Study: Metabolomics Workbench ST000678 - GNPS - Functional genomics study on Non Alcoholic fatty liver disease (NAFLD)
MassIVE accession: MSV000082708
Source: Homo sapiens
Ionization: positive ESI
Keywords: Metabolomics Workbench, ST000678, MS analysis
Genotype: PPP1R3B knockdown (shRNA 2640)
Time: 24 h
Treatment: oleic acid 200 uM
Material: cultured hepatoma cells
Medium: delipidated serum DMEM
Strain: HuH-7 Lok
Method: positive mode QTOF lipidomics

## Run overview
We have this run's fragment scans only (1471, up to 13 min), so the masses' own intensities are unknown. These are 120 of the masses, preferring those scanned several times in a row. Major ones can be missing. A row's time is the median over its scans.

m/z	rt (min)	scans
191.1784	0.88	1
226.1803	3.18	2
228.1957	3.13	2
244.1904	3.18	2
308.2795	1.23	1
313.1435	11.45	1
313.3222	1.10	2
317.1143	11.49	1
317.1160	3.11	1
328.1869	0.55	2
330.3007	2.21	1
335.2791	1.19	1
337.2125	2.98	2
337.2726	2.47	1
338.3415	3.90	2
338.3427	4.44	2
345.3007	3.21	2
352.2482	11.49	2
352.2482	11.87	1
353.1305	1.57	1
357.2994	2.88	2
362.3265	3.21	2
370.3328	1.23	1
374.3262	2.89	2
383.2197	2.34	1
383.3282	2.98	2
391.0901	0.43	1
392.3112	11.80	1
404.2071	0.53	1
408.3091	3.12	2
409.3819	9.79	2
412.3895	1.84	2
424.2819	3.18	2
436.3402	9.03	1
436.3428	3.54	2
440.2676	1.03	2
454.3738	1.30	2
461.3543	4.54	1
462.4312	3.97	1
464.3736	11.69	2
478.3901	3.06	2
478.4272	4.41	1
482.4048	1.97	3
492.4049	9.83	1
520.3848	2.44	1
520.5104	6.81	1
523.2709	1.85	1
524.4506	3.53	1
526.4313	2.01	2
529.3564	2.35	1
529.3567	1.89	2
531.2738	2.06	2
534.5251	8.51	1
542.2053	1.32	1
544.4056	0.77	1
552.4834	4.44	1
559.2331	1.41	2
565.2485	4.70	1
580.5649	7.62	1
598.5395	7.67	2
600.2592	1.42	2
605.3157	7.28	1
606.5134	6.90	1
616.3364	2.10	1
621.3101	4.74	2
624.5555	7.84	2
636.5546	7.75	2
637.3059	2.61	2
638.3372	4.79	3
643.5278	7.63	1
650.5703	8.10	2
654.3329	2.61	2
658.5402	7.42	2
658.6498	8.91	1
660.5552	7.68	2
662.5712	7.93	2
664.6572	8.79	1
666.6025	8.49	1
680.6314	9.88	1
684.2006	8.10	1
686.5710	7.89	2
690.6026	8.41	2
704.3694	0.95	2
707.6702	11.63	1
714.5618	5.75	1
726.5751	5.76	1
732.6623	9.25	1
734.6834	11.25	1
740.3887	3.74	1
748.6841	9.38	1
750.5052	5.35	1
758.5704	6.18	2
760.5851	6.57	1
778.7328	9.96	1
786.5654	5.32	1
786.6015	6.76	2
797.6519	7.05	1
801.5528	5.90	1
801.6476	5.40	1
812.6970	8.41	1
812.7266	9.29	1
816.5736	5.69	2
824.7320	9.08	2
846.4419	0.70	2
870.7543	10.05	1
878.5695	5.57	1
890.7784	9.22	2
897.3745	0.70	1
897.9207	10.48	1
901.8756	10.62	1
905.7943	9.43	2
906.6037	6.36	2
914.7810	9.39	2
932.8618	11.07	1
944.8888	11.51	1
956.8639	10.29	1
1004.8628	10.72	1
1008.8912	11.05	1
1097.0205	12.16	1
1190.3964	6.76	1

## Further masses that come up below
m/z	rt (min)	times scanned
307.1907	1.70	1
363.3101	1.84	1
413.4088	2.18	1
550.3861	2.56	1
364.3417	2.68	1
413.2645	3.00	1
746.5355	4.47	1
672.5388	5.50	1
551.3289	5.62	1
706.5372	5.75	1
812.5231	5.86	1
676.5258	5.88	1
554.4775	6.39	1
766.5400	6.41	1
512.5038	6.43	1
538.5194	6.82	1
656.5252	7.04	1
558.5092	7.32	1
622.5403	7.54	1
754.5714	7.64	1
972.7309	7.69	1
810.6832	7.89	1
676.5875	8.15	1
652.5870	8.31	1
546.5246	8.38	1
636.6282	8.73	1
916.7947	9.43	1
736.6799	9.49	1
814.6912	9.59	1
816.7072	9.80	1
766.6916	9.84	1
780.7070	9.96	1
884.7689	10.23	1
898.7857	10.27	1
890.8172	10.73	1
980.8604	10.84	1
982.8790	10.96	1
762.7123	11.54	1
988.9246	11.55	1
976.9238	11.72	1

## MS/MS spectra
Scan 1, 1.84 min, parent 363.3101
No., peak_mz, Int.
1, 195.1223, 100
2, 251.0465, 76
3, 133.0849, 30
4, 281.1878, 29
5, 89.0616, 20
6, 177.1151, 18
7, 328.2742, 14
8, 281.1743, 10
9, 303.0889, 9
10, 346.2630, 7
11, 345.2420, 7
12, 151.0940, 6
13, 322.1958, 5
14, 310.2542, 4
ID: [M+H]+ of C20H42O5; a weak lead is 3,6,9,12-Tetraoxatetracosan-1-ol, CCCCCCCCCCCCOCCOCCOCCOCCO or something close to it.

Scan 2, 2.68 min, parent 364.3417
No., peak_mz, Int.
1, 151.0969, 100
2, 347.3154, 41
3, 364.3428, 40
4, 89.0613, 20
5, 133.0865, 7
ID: Likely 2-[2-(2-tetradecoxyethoxy)ethoxy]ethanol, CCCCCCCCCCCCCCOCCOCCOCCO or a close isomer (C20H42O4, [M+NH4]+).
Peak formulas, by exact mass:
- 151.0969 C6H15O4+
- 347.3154 C20H43O4+ loss of NH3
- 364.3428 precursor

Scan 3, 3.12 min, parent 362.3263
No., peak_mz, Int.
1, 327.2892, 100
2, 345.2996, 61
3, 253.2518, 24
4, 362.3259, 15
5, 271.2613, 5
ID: Likely the lipid MG 17:0 (C20H40O4, [M+NH4]+).
Peak formulas, by exact mass:
- 253.2518 C17H33O+
- 271.2613 C17H35O2+ loss of C3H9NO2
- 327.2892 C20H39O3+ loss of H2O + NH3
- 345.2996 C20H41O4+ loss of NH3
- 362.3259 precursor

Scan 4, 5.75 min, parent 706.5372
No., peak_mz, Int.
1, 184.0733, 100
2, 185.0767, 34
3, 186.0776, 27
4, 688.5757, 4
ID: Level 3: PC 30:0 | C38H76NO8P | [M+H]+. Sum composition; the individual chains are not resolved.
Peak formulas, by exact mass:
- 184.0733 C5H15NO4P+

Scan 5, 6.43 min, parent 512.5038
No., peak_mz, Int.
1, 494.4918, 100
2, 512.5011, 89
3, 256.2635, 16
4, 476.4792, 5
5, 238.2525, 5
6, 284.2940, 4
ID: [M+H]+ of Cer 32:0;O2, C32H65NO3.
Peak formulas, by exact mass:
- 238.2525 C16H32N+
- 256.2635 C16H34NO+
- 284.2940 C18H38NO+
- 476.4792 C32H62NO+ loss of 2 H2O
- 494.4918 C32H64NO2+ loss of H2O
- 512.5011 precursor

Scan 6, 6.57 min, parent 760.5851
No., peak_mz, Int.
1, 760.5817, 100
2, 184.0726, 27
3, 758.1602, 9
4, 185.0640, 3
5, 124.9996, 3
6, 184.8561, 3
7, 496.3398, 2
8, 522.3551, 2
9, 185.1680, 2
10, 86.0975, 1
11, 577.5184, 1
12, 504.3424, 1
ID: phosphatidylcholine; PC 34:1; C42H82NO8P; [M+H]+.
Peak formulas, by exact mass:
- 86.0975 C5H12N+
- 124.9996 C2H6O4P+
- 184.0726 C5H15NO4P+
- 496.3398 C24H51NO7P+
- 504.3424 C26H51NO6P+
- 522.3551 C26H53NO7P+
- 577.5184 C37H69O4+ loss of C5H14NO4P
- 760.5817 precursor

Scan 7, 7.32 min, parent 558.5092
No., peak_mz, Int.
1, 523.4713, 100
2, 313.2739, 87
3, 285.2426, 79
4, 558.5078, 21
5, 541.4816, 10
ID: The fragments point to diacylglycerol: DG 14:0_16:0, C33H64O5, [M+NH4]+. Branching and the place of the chain on the backbone are not determined.
Peak formulas, by exact mass:
- 285.2426 C17H33O3+
- 313.2739 C19H37O3+
- 523.4713 C33H63O4+ loss of H2O + NH3
- 541.4816 C33H65O5+ loss of NH3
- 558.5078 precursor

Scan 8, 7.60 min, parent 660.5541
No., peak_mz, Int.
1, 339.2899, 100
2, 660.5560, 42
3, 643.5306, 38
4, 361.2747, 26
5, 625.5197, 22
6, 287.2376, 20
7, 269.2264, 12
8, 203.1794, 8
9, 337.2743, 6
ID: [M+NH4]+ of DG 18:1_20:4, C41H70O5 (rule-based lipid annotation).
Peak formulas, by exact mass:
- 203.1794 C15H23+
- 269.2264 C20H29+
- 287.2376 C20H31O+
- 337.2743 C21H37O3+
- 339.2899 C21H39O3+
- 361.2747 C23H37O3+
- 625.5197 C41H69O4+ loss of H2O + NH3
- 643.5306 C41H71O5+ loss of NH3
- 660.5560 precursor

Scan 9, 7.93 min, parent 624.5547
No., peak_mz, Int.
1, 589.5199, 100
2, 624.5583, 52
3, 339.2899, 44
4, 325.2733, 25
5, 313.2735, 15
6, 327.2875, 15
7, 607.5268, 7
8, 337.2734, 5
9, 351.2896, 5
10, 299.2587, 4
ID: Lipid: DG 35:2 (C38H70O5, [M+NH4]+).
Peak formulas, by exact mass:
- 299.2587 C18H35O3+
- 313.2735 C19H37O3+
- 325.2733 C20H37O3+
- 327.2875 C20H39O3+
- 337.2734 C21H37O3+
- 339.2899 C21H39O3+
- 351.2896 C22H39O3+
- 589.5199 C38H69O4+ loss of H2O + NH3
- 607.5268 C38H71O5+ loss of NH3

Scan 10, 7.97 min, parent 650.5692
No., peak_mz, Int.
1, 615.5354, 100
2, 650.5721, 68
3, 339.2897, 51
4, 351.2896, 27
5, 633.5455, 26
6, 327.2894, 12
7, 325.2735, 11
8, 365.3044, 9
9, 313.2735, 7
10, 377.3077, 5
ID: Level 3: DG 18:1_19:2 | C40H72O5 | [M+NH4]+. Chain lengths come from the fragments; sn-positions and double-bond positions are open.
Peak formulas, by exact mass:
- 313.2735 C19H37O3+
- 325.2735 C20H37O3+
- 327.2894 C20H39O3+
- 339.2897 C21H39O3+
- 351.2896 C22H39O3+
- 365.3044 C23H41O3+
- 615.5354 C40H71O4+ loss of H2O + NH3
- 633.5455 C40H73O5+ loss of NH3
- 650.5721 precursor

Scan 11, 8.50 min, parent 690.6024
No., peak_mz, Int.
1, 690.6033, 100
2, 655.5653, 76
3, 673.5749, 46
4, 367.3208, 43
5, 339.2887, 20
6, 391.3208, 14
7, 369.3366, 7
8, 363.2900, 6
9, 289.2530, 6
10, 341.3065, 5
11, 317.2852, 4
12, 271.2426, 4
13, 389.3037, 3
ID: [M+NH4]+ of DG 40:4, C43H76O5 (rule-based lipid annotation). Only the total of carbons and double bonds is known.
Peak formulas, by exact mass:
- 271.2426 C20H31+
- 289.2530 C20H33O+
- 317.2852 C22H37O+
- 339.2887 C21H39O3+
- 341.3065 C21H41O3+
- 363.2900 C23H39O3+
- 367.3208 C23H43O3+
- 369.3366 C23H45O3+
- 389.3037 C25H41O3+
- 391.3208 C25H43O3+
- 655.5653 C43H75O4+ loss of H2O + NH3
- 673.5749 C43H77O5+ loss of NH3
- 690.6033 precursor

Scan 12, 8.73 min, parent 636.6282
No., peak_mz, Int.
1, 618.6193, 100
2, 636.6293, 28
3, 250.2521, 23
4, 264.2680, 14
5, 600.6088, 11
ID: Tentatively the lipid Cer 41:1;O2 (C41H81NO3, [M+H]+).
Peak formulas, by exact mass:
- 250.2521 C17H32N+
- 264.2680 C18H34N+
- 600.6088 C41H78NO+ loss of 2 H2O
- 618.6193 C41H80NO2+ loss of H2O
- 636.6293 precursor

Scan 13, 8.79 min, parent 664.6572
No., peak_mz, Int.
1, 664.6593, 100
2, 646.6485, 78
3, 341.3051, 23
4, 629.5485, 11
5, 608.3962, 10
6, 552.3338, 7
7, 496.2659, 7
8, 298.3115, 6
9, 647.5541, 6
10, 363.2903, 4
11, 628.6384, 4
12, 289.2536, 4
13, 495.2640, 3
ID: Tentatively the lipid Cer 43:1;O2 (C43H85NO3, [M+H]+).
Peak formulas, by exact mass:
- 289.2536 C20H33O+
- 298.3115 C19H40NO+
- 341.3051 C21H41O3+
- 628.6384 C43H82NO+ loss of 2 H2O
- 646.6485 C43H84NO2+ loss of H2O
- 664.6593 precursor

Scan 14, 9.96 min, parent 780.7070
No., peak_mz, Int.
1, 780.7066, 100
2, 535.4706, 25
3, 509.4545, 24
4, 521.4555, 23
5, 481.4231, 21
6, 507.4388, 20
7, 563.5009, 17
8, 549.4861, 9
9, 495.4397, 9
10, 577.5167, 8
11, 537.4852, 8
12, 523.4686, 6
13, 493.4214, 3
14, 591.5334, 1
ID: [M+NH4]+ of TG 45:1, C48H90O6 (rule-based lipid annotation).
Peak formulas, by exact mass:
- 481.4231 C30H57O4+
- 493.4214 C31H57O4+
- 495.4397 C31H59O4+
- 507.4388 C32H59O4+
- 509.4545 C32H61O4+
- 521.4555 C33H61O4+
- 523.4686 C33H63O4+
- 535.4706 C34H63O4+
- 537.4852 C34H65O4+
- 549.4861 C35H65O4+
- 563.5009 C36H67O4+
- 577.5167 C37H69O4+
- 591.5334 C38H71O4+ loss of C10H23NO2
- 780.7066 precursor

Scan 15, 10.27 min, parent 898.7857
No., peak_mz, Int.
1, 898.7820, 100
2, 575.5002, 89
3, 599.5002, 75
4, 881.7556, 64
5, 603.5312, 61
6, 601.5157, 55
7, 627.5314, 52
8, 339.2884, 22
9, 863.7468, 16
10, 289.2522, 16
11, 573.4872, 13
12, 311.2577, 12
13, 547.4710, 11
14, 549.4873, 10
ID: [M+NH4]+ of TG 54:5, C57H100O6 (rule-based lipid annotation).
Peak formulas, by exact mass:
- 289.2522 C20H33O+
- 311.2577 C19H35O3+
- 339.2884 C21H39O3+
- 547.4710 C35H63O4+
- 549.4873 C35H65O4+
- 573.4872 C37H65O4+
- 575.5002 C37H67O4+
- 599.5002 C39H67O4+
- 601.5157 C39H69O4+
- 603.5312 C39H71O4+
- 627.5314 C41H71O4+
- 863.7468 C57H99O5+ loss of H2O + NH3
- 881.7556 C57H101O6+ loss of NH3
- 898.7820 precursor

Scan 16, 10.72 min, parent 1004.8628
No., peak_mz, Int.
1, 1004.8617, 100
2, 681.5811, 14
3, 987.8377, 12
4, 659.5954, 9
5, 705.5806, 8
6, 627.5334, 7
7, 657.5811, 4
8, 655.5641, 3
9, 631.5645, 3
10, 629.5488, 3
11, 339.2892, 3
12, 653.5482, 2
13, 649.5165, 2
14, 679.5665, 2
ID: Lipid: TG 62:8 (C65H110O6, [M+NH4]+). Sum composition; the individual chains are not resolved.
Peak formulas, by exact mass:
- 339.2892 C21H39O3+
- 627.5334 C41H71O4+
- 629.5488 C41H73O4+
- 631.5645 C41H75O4+
- 649.5165 C43H69O4+
- 653.5482 C43H73O4+
- 655.5641 C43H75O4+
- 657.5811 C43H77O4+
- 659.5954 C43H79O4+
- 679.5665 C45H75O4+
- 681.5811 C45H77O4+
- 705.5806 C47H77O4+
- 987.8377 C65H111O6+ loss of NH3
- 1004.8617 precursor

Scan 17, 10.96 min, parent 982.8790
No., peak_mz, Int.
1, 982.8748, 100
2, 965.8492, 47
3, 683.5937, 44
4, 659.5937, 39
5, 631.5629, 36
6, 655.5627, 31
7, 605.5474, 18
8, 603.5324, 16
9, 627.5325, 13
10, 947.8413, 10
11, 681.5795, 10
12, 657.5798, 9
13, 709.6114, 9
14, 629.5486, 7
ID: triacylglycerol; TG 60:5; C63H112O6; [M+NH4]+.
Peak formulas, by exact mass:
- 603.5324 C39H71O4+
- 605.5474 C39H73O4+
- 627.5325 C41H71O4+
- 629.5486 C41H73O4+
- 631.5629 C41H75O4+
- 655.5627 C43H75O4+
- 657.5798 C43H77O4+
- 659.5937 C43H79O4+
- 681.5795 C45H77O4+
- 683.5937 C45H79O4+
- 709.6114 C47H81O4+
- 947.8413 C63H111O5+ loss of H2O + NH3
- 965.8492 C63H113O6+ loss of NH3
- 982.8748 precursor

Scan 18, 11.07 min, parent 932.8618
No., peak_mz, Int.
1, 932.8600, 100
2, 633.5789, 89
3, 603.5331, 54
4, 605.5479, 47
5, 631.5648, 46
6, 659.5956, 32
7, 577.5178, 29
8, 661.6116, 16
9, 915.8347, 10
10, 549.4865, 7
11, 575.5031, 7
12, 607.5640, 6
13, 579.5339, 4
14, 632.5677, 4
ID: Level 3: TG 56:2 | C59H110O6 | [M+NH4]+.
Peak formulas, by exact mass:
- 549.4865 C35H65O4+
- 575.5031 C37H67O4+
- 577.5178 C37H69O4+
- 579.5339 C37H71O4+
- 603.5331 C39H71O4+
- 605.5479 C39H73O4+
- 607.5640 C39H75O4+
- 631.5648 C41H75O4+
- 633.5789 C41H77O4+
- 659.5956 C43H79O4+
- 661.6116 C43H81O4+
- 915.8347 C59H111O6+ loss of NH3
- 932.8600 precursor

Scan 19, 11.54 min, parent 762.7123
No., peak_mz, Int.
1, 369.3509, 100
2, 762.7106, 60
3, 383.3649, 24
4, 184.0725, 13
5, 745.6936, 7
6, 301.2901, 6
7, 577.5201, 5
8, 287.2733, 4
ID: Tentatively the lipid CE 25:3 (C52H88O2, [M+NH4]+).
Peak formulas, by exact mass:
- 287.2733 C21H35+
- 301.2901 C22H37+
- 369.3509 C27H45+
- 383.3649 C28H47+
- 762.7106 precursor

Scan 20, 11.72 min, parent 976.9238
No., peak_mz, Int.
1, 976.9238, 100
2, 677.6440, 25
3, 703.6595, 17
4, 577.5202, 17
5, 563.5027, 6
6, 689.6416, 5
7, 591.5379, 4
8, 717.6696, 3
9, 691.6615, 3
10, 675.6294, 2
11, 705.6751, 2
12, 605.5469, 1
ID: [M+NH4]+ of TG 59:1, C62H118O6 (rule-based lipid annotation). Sum composition; the individual chains are not resolved.
Peak formulas, by exact mass:
- 563.5027 C36H67O4+
- 577.5202 C37H69O4+
- 591.5379 C38H71O4+
- 605.5469 C39H73O4+
- 675.6294 C44H83O4+
- 677.6440 C44H85O4+
- 689.6416 C45H85O4+
- 691.6615 C45H87O4+
- 703.6595 C46H87O4+
- 705.6751 C46H89O4+
- 976.9238 precursor

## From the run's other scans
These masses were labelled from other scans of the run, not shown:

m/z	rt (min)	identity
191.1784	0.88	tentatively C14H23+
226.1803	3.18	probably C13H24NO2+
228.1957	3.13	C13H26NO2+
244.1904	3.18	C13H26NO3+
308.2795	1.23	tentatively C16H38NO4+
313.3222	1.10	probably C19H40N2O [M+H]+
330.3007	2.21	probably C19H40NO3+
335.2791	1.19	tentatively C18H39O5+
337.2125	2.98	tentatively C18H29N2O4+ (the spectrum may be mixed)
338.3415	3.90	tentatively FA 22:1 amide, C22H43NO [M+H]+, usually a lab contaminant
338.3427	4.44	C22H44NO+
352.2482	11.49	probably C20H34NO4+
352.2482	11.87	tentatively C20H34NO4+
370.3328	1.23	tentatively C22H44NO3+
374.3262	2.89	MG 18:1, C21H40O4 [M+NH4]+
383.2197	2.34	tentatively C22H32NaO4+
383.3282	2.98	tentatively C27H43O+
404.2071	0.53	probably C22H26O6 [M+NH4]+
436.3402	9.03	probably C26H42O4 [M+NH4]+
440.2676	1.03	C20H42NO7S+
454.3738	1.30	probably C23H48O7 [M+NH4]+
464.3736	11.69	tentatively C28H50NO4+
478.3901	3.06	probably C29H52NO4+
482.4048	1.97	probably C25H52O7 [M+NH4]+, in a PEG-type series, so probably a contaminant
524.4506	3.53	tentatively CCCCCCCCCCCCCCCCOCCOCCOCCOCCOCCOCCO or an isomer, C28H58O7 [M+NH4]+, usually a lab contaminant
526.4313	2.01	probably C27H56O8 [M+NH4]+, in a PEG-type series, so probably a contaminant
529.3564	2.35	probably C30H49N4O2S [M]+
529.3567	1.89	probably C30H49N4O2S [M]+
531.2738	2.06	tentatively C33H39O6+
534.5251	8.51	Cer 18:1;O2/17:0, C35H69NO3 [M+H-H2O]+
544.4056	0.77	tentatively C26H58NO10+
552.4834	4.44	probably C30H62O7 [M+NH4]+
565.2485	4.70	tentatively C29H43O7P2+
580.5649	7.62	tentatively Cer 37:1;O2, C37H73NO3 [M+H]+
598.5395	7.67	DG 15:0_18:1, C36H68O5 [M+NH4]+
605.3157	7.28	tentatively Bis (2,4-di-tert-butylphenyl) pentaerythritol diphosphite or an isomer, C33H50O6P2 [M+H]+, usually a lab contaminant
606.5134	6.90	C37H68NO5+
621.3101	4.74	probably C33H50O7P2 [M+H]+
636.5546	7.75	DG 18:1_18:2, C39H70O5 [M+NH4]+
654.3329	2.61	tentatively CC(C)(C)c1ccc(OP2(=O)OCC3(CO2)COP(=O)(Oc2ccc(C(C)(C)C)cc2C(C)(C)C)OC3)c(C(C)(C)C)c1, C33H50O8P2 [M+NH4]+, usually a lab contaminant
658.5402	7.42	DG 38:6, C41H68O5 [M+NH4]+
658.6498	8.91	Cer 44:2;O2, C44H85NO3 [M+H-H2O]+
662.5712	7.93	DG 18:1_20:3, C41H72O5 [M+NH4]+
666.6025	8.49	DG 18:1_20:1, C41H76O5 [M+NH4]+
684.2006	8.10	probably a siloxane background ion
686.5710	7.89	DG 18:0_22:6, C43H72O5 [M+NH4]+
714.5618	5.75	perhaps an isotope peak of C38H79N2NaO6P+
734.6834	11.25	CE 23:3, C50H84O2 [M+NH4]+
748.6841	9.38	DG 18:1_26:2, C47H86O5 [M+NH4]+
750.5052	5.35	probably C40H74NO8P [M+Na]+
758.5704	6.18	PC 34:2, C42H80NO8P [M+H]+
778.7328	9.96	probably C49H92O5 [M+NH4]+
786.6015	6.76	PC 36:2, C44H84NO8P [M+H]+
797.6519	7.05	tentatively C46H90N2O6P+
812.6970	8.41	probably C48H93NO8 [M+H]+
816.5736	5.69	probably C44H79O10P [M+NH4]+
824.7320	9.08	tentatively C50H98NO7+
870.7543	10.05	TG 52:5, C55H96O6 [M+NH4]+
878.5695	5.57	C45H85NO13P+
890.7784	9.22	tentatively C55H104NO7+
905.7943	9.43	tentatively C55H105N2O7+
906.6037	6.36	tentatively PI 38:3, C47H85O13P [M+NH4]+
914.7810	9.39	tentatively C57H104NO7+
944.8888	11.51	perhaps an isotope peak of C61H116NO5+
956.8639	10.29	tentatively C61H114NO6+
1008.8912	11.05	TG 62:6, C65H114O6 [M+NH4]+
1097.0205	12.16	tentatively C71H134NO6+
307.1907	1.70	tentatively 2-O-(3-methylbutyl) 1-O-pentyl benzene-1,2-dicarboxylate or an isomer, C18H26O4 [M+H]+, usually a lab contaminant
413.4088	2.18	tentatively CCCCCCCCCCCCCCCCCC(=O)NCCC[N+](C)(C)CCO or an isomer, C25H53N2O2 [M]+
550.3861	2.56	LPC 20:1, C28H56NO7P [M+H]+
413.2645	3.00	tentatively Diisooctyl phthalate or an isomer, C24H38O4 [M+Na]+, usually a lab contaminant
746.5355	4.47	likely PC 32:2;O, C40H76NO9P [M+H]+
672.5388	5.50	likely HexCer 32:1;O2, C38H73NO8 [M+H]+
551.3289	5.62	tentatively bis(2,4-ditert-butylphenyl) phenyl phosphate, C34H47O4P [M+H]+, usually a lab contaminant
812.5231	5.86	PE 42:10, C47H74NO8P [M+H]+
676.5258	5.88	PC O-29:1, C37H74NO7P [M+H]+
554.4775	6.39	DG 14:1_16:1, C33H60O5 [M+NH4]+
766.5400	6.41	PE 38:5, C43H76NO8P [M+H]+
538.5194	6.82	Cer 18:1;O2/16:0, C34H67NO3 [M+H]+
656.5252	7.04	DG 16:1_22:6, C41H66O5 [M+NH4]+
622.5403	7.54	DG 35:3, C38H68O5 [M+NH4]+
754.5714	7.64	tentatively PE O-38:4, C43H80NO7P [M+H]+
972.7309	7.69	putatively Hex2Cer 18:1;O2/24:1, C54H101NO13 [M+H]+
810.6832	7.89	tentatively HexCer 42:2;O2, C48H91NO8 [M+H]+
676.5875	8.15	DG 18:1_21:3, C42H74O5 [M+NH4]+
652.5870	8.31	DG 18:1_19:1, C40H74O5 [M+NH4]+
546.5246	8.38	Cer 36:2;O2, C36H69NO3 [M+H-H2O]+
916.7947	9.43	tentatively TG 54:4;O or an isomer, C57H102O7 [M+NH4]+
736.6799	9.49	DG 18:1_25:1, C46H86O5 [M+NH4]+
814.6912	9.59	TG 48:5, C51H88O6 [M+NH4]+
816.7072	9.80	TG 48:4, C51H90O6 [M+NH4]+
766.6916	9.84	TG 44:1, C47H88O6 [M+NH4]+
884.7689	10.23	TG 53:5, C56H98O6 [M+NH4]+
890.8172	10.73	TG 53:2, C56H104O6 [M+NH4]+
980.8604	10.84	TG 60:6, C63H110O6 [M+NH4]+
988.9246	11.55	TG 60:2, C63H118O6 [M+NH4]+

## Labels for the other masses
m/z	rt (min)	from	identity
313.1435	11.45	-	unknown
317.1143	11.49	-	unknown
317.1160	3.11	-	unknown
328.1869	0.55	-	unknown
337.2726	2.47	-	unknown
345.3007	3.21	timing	probably [M+H]+ of the molecule that gives 362.3265 (likely MG 17:0)
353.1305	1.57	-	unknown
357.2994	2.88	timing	probably [M+H]+ of the molecule that gives 374.3262 (MG 18:1)
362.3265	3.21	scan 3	likely MG 17:0, C20H40O4 [M+NH4]+
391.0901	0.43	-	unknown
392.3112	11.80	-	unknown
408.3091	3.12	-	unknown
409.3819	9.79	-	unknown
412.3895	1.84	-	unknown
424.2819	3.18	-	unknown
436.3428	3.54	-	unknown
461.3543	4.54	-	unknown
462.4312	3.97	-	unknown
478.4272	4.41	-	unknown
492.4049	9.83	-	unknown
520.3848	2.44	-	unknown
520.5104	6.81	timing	probably [M+H-H2O]+ of the molecule that gives 538.5194 (Cer 18:1;O2/16:0)
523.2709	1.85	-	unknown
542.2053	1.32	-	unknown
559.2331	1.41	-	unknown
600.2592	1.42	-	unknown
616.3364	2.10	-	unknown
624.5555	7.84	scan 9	DG 35:2, C38H70O5 [M+NH4]+
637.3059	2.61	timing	probably [M+H]+ of the molecule that gives 654.3329 (C33H50O8P2), usually a lab contaminant
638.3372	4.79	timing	probably [M+NH4]+ of the molecule that gives 621.3101 (C33H50O7P2)
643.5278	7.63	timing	probably [M+H]+ of the molecule that gives 660.5552 (DG 18:1_20:4)
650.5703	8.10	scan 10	DG 18:1_19:2, C40H72O5 [M+NH4]+
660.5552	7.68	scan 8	DG 18:1_20:4, C41H70O5 [M+NH4]+
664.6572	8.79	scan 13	tentatively Cer 43:1;O2, C43H85NO3 [M+H]+
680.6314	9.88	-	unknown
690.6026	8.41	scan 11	DG 40:4, C43H76O5 [M+NH4]+
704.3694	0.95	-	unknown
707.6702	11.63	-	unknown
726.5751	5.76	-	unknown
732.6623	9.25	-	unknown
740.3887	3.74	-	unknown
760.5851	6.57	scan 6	PC 34:1, C42H82NO8P [M+H]+
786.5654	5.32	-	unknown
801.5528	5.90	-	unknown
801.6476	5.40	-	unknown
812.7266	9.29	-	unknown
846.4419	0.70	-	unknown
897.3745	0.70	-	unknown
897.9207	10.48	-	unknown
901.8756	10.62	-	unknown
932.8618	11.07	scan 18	TG 56:2, C59H110O6 [M+NH4]+
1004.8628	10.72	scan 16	TG 62:8, C65H110O6 [M+NH4]+
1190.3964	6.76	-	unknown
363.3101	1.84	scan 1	tentatively 3,6,9,12-Tetraoxatetracosan-1-ol or an isomer, C20H42O5 [M+H]+, usually a lab contaminant
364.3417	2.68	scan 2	likely 2-[2-(2-tetradecoxyethoxy)ethoxy]ethanol or an isomer, C20H42O4 [M+NH4]+, usually a lab contaminant
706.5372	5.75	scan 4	PC 30:0, C38H76NO8P [M+H]+
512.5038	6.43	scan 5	Cer 32:0;O2, C32H65NO3 [M+H]+
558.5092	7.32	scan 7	DG 14:0_16:0, C33H64O5 [M+NH4]+
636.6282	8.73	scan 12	tentatively Cer 41:1;O2, C41H81NO3 [M+H]+
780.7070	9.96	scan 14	TG 45:1, C48H90O6 [M+NH4]+
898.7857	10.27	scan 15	TG 54:5, C57H100O6 [M+NH4]+
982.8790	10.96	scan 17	TG 60:5, C63H112O6 [M+NH4]+
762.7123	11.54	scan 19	tentatively CE 25:3, C52H88O2 [M+NH4]+
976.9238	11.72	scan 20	TG 59:1, C62H118O6 [M+NH4]+

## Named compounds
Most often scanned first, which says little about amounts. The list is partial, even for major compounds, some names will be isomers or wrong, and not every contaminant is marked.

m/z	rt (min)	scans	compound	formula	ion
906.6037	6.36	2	tentatively PI 38:3	C47H85O13P	[M+NH4]+
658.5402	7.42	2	DG 38:6	C41H68O5	[M+NH4]+
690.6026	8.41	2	DG 40:4	C43H76O5	[M+NH4]+
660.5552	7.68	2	DG 18:1_20:4	C41H70O5	[M+NH4]+
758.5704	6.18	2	PC 34:2	C42H80NO8P	[M+H]+
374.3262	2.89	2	MG 18:1	C21H40O4	[M+NH4]+
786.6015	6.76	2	PC 36:2	C44H84NO8P	[M+H]+
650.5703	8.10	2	DG 18:1_19:2	C40H72O5	[M+NH4]+
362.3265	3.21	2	likely MG 17:0	C20H40O4	[M+NH4]+
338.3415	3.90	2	tentatively FA 22:1 amide, usually a lab contaminant	C22H43NO	[M+H]+
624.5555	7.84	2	DG 35:2	C38H70O5	[M+NH4]+
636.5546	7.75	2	DG 18:1_18:2	C39H70O5	[M+NH4]+
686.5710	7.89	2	DG 18:0_22:6	C43H72O5	[M+NH4]+
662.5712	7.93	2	DG 18:1_20:3	C41H72O5	[M+NH4]+
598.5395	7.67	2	DG 15:0_18:1	C36H68O5	[M+NH4]+
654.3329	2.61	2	tentatively CC(C)(C)c1ccc(OP2(=O)OCC3(CO2)COP(=O)(Oc2ccc(C(C)(C)C)cc2C(C)(C)C)OC3)c(C(C)(C)C)c1, usually a lab contaminant	C33H50O8P2	[M+NH4]+
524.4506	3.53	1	tentatively CCCCCCCCCCCCCCCCOCCOCCOCCOCCOCCOCCO or an isomer, usually a lab contaminant	C28H58O7	[M+NH4]+
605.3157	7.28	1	tentatively Bis (2,4-di-tert-butylphenyl) pentaerythritol diphosphite or an isomer, usually a lab contaminant	C33H50O6P2	[M+H]+
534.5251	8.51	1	Cer 18:1;O2/17:0	C35H69NO3	[M+H-H2O]+
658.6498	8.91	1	Cer 44:2;O2	C44H85NO3	[M+H-H2O]+
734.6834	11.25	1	CE 23:3	C50H84O2	[M+NH4]+
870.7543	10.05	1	TG 52:5	C55H96O6	[M+NH4]+
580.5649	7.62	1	tentatively Cer 37:1;O2	C37H73NO3	[M+H]+
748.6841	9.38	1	DG 18:1_26:2	C47H86O5	[M+NH4]+
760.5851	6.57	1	PC 34:1	C42H82NO8P	[M+H]+
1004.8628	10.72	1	TG 62:8	C65H110O6	[M+NH4]+
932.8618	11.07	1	TG 56:2	C59H110O6	[M+NH4]+
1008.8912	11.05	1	TG 62:6	C65H114O6	[M+NH4]+
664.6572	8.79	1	tentatively Cer 43:1;O2	C43H85NO3	[M+H]+
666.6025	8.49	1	DG 18:1_20:1	C41H76O5	[M+NH4]+
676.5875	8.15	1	DG 18:1_21:3	C42H74O5	[M+NH4]+
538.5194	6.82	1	Cer 18:1;O2/16:0	C34H67NO3	[M+H]+
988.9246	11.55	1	TG 60:2	C63H118O6	[M+NH4]+
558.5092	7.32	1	DG 14:0_16:0	C33H64O5	[M+NH4]+
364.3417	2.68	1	likely 2-[2-(2-tetradecoxyethoxy)ethoxy]ethanol or an isomer, usually a lab contaminant	C20H42O4	[M+NH4]+
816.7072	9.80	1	TG 48:4	C51H90O6	[M+NH4]+
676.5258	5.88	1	PC O-29:1	C37H74NO7P	[M+H]+
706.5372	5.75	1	PC 30:0	C38H76NO8P	[M+H]+
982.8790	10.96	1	TG 60:5	C63H112O6	[M+NH4]+
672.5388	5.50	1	likely HexCer 32:1;O2	C38H73NO8	[M+H]+
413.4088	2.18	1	tentatively CCCCCCCCCCCCCCCCCC(=O)NCCC[N+](C)(C)CCO or an isomer	C25H53N2O2	[M]+
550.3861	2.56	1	LPC 20:1	C28H56NO7P	[M+H]+
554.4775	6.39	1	DG 14:1_16:1	C33H60O5	[M+NH4]+
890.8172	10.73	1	TG 53:2	C56H104O6	[M+NH4]+
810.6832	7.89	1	tentatively HexCer 42:2;O2	C48H91NO8	[M+H]+
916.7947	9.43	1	tentatively TG 54:4;O or an isomer	C57H102O7	[M+NH4]+
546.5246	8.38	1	Cer 36:2;O2	C36H69NO3	[M+H-H2O]+
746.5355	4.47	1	likely PC 32:2;O	C40H76NO9P	[M+H]+
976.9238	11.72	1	TG 59:1	C62H118O6	[M+NH4]+
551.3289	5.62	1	tentatively bis(2,4-ditert-butylphenyl) phenyl phosphate, usually a lab contaminant	C34H47O4P	[M+H]+
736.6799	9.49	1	DG 18:1_25:1	C46H86O5	[M+NH4]+
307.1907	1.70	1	tentatively 2-O-(3-methylbutyl) 1-O-pentyl benzene-1,2-dicarboxylate or an isomer, usually a lab contaminant	C18H26O4	[M+H]+
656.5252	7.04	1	DG 16:1_22:6	C41H66O5	[M+NH4]+
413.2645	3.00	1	tentatively Diisooctyl phthalate or an isomer, usually a lab contaminant	C24H38O4	[M+Na]+
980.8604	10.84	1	TG 60:6	C63H110O6	[M+NH4]+
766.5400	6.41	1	PE 38:5	C43H76NO8P	[M+H]+
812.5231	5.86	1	PE 42:10	C47H74NO8P	[M+H]+
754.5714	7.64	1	tentatively PE O-38:4	C43H80NO7P	[M+H]+
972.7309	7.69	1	putatively Hex2Cer 18:1;O2/24:1	C54H101NO13	[M+H]+
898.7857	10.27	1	TG 54:5	C57H100O6	[M+NH4]+
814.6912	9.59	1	TG 48:5	C51H88O6	[M+NH4]+
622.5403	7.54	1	DG 35:3	C38H68O5	[M+NH4]+
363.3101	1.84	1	tentatively 3,6,9,12-Tetraoxatetracosan-1-ol or an isomer, usually a lab contaminant	C20H42O5	[M+H]+
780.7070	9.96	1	TG 45:1	C48H90O6	[M+NH4]+
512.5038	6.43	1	Cer 32:0;O2	C32H65NO3	[M+H]+
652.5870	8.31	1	DG 18:1_19:1	C40H74O5	[M+NH4]+
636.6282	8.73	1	tentatively Cer 41:1;O2	C41H81NO3	[M+H]+
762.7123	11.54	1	tentatively CE 25:3	C52H88O2	[M+NH4]+
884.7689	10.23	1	TG 53:5	C56H98O6	[M+NH4]+
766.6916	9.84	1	TG 44:1	C47H88O6	[M+NH4]+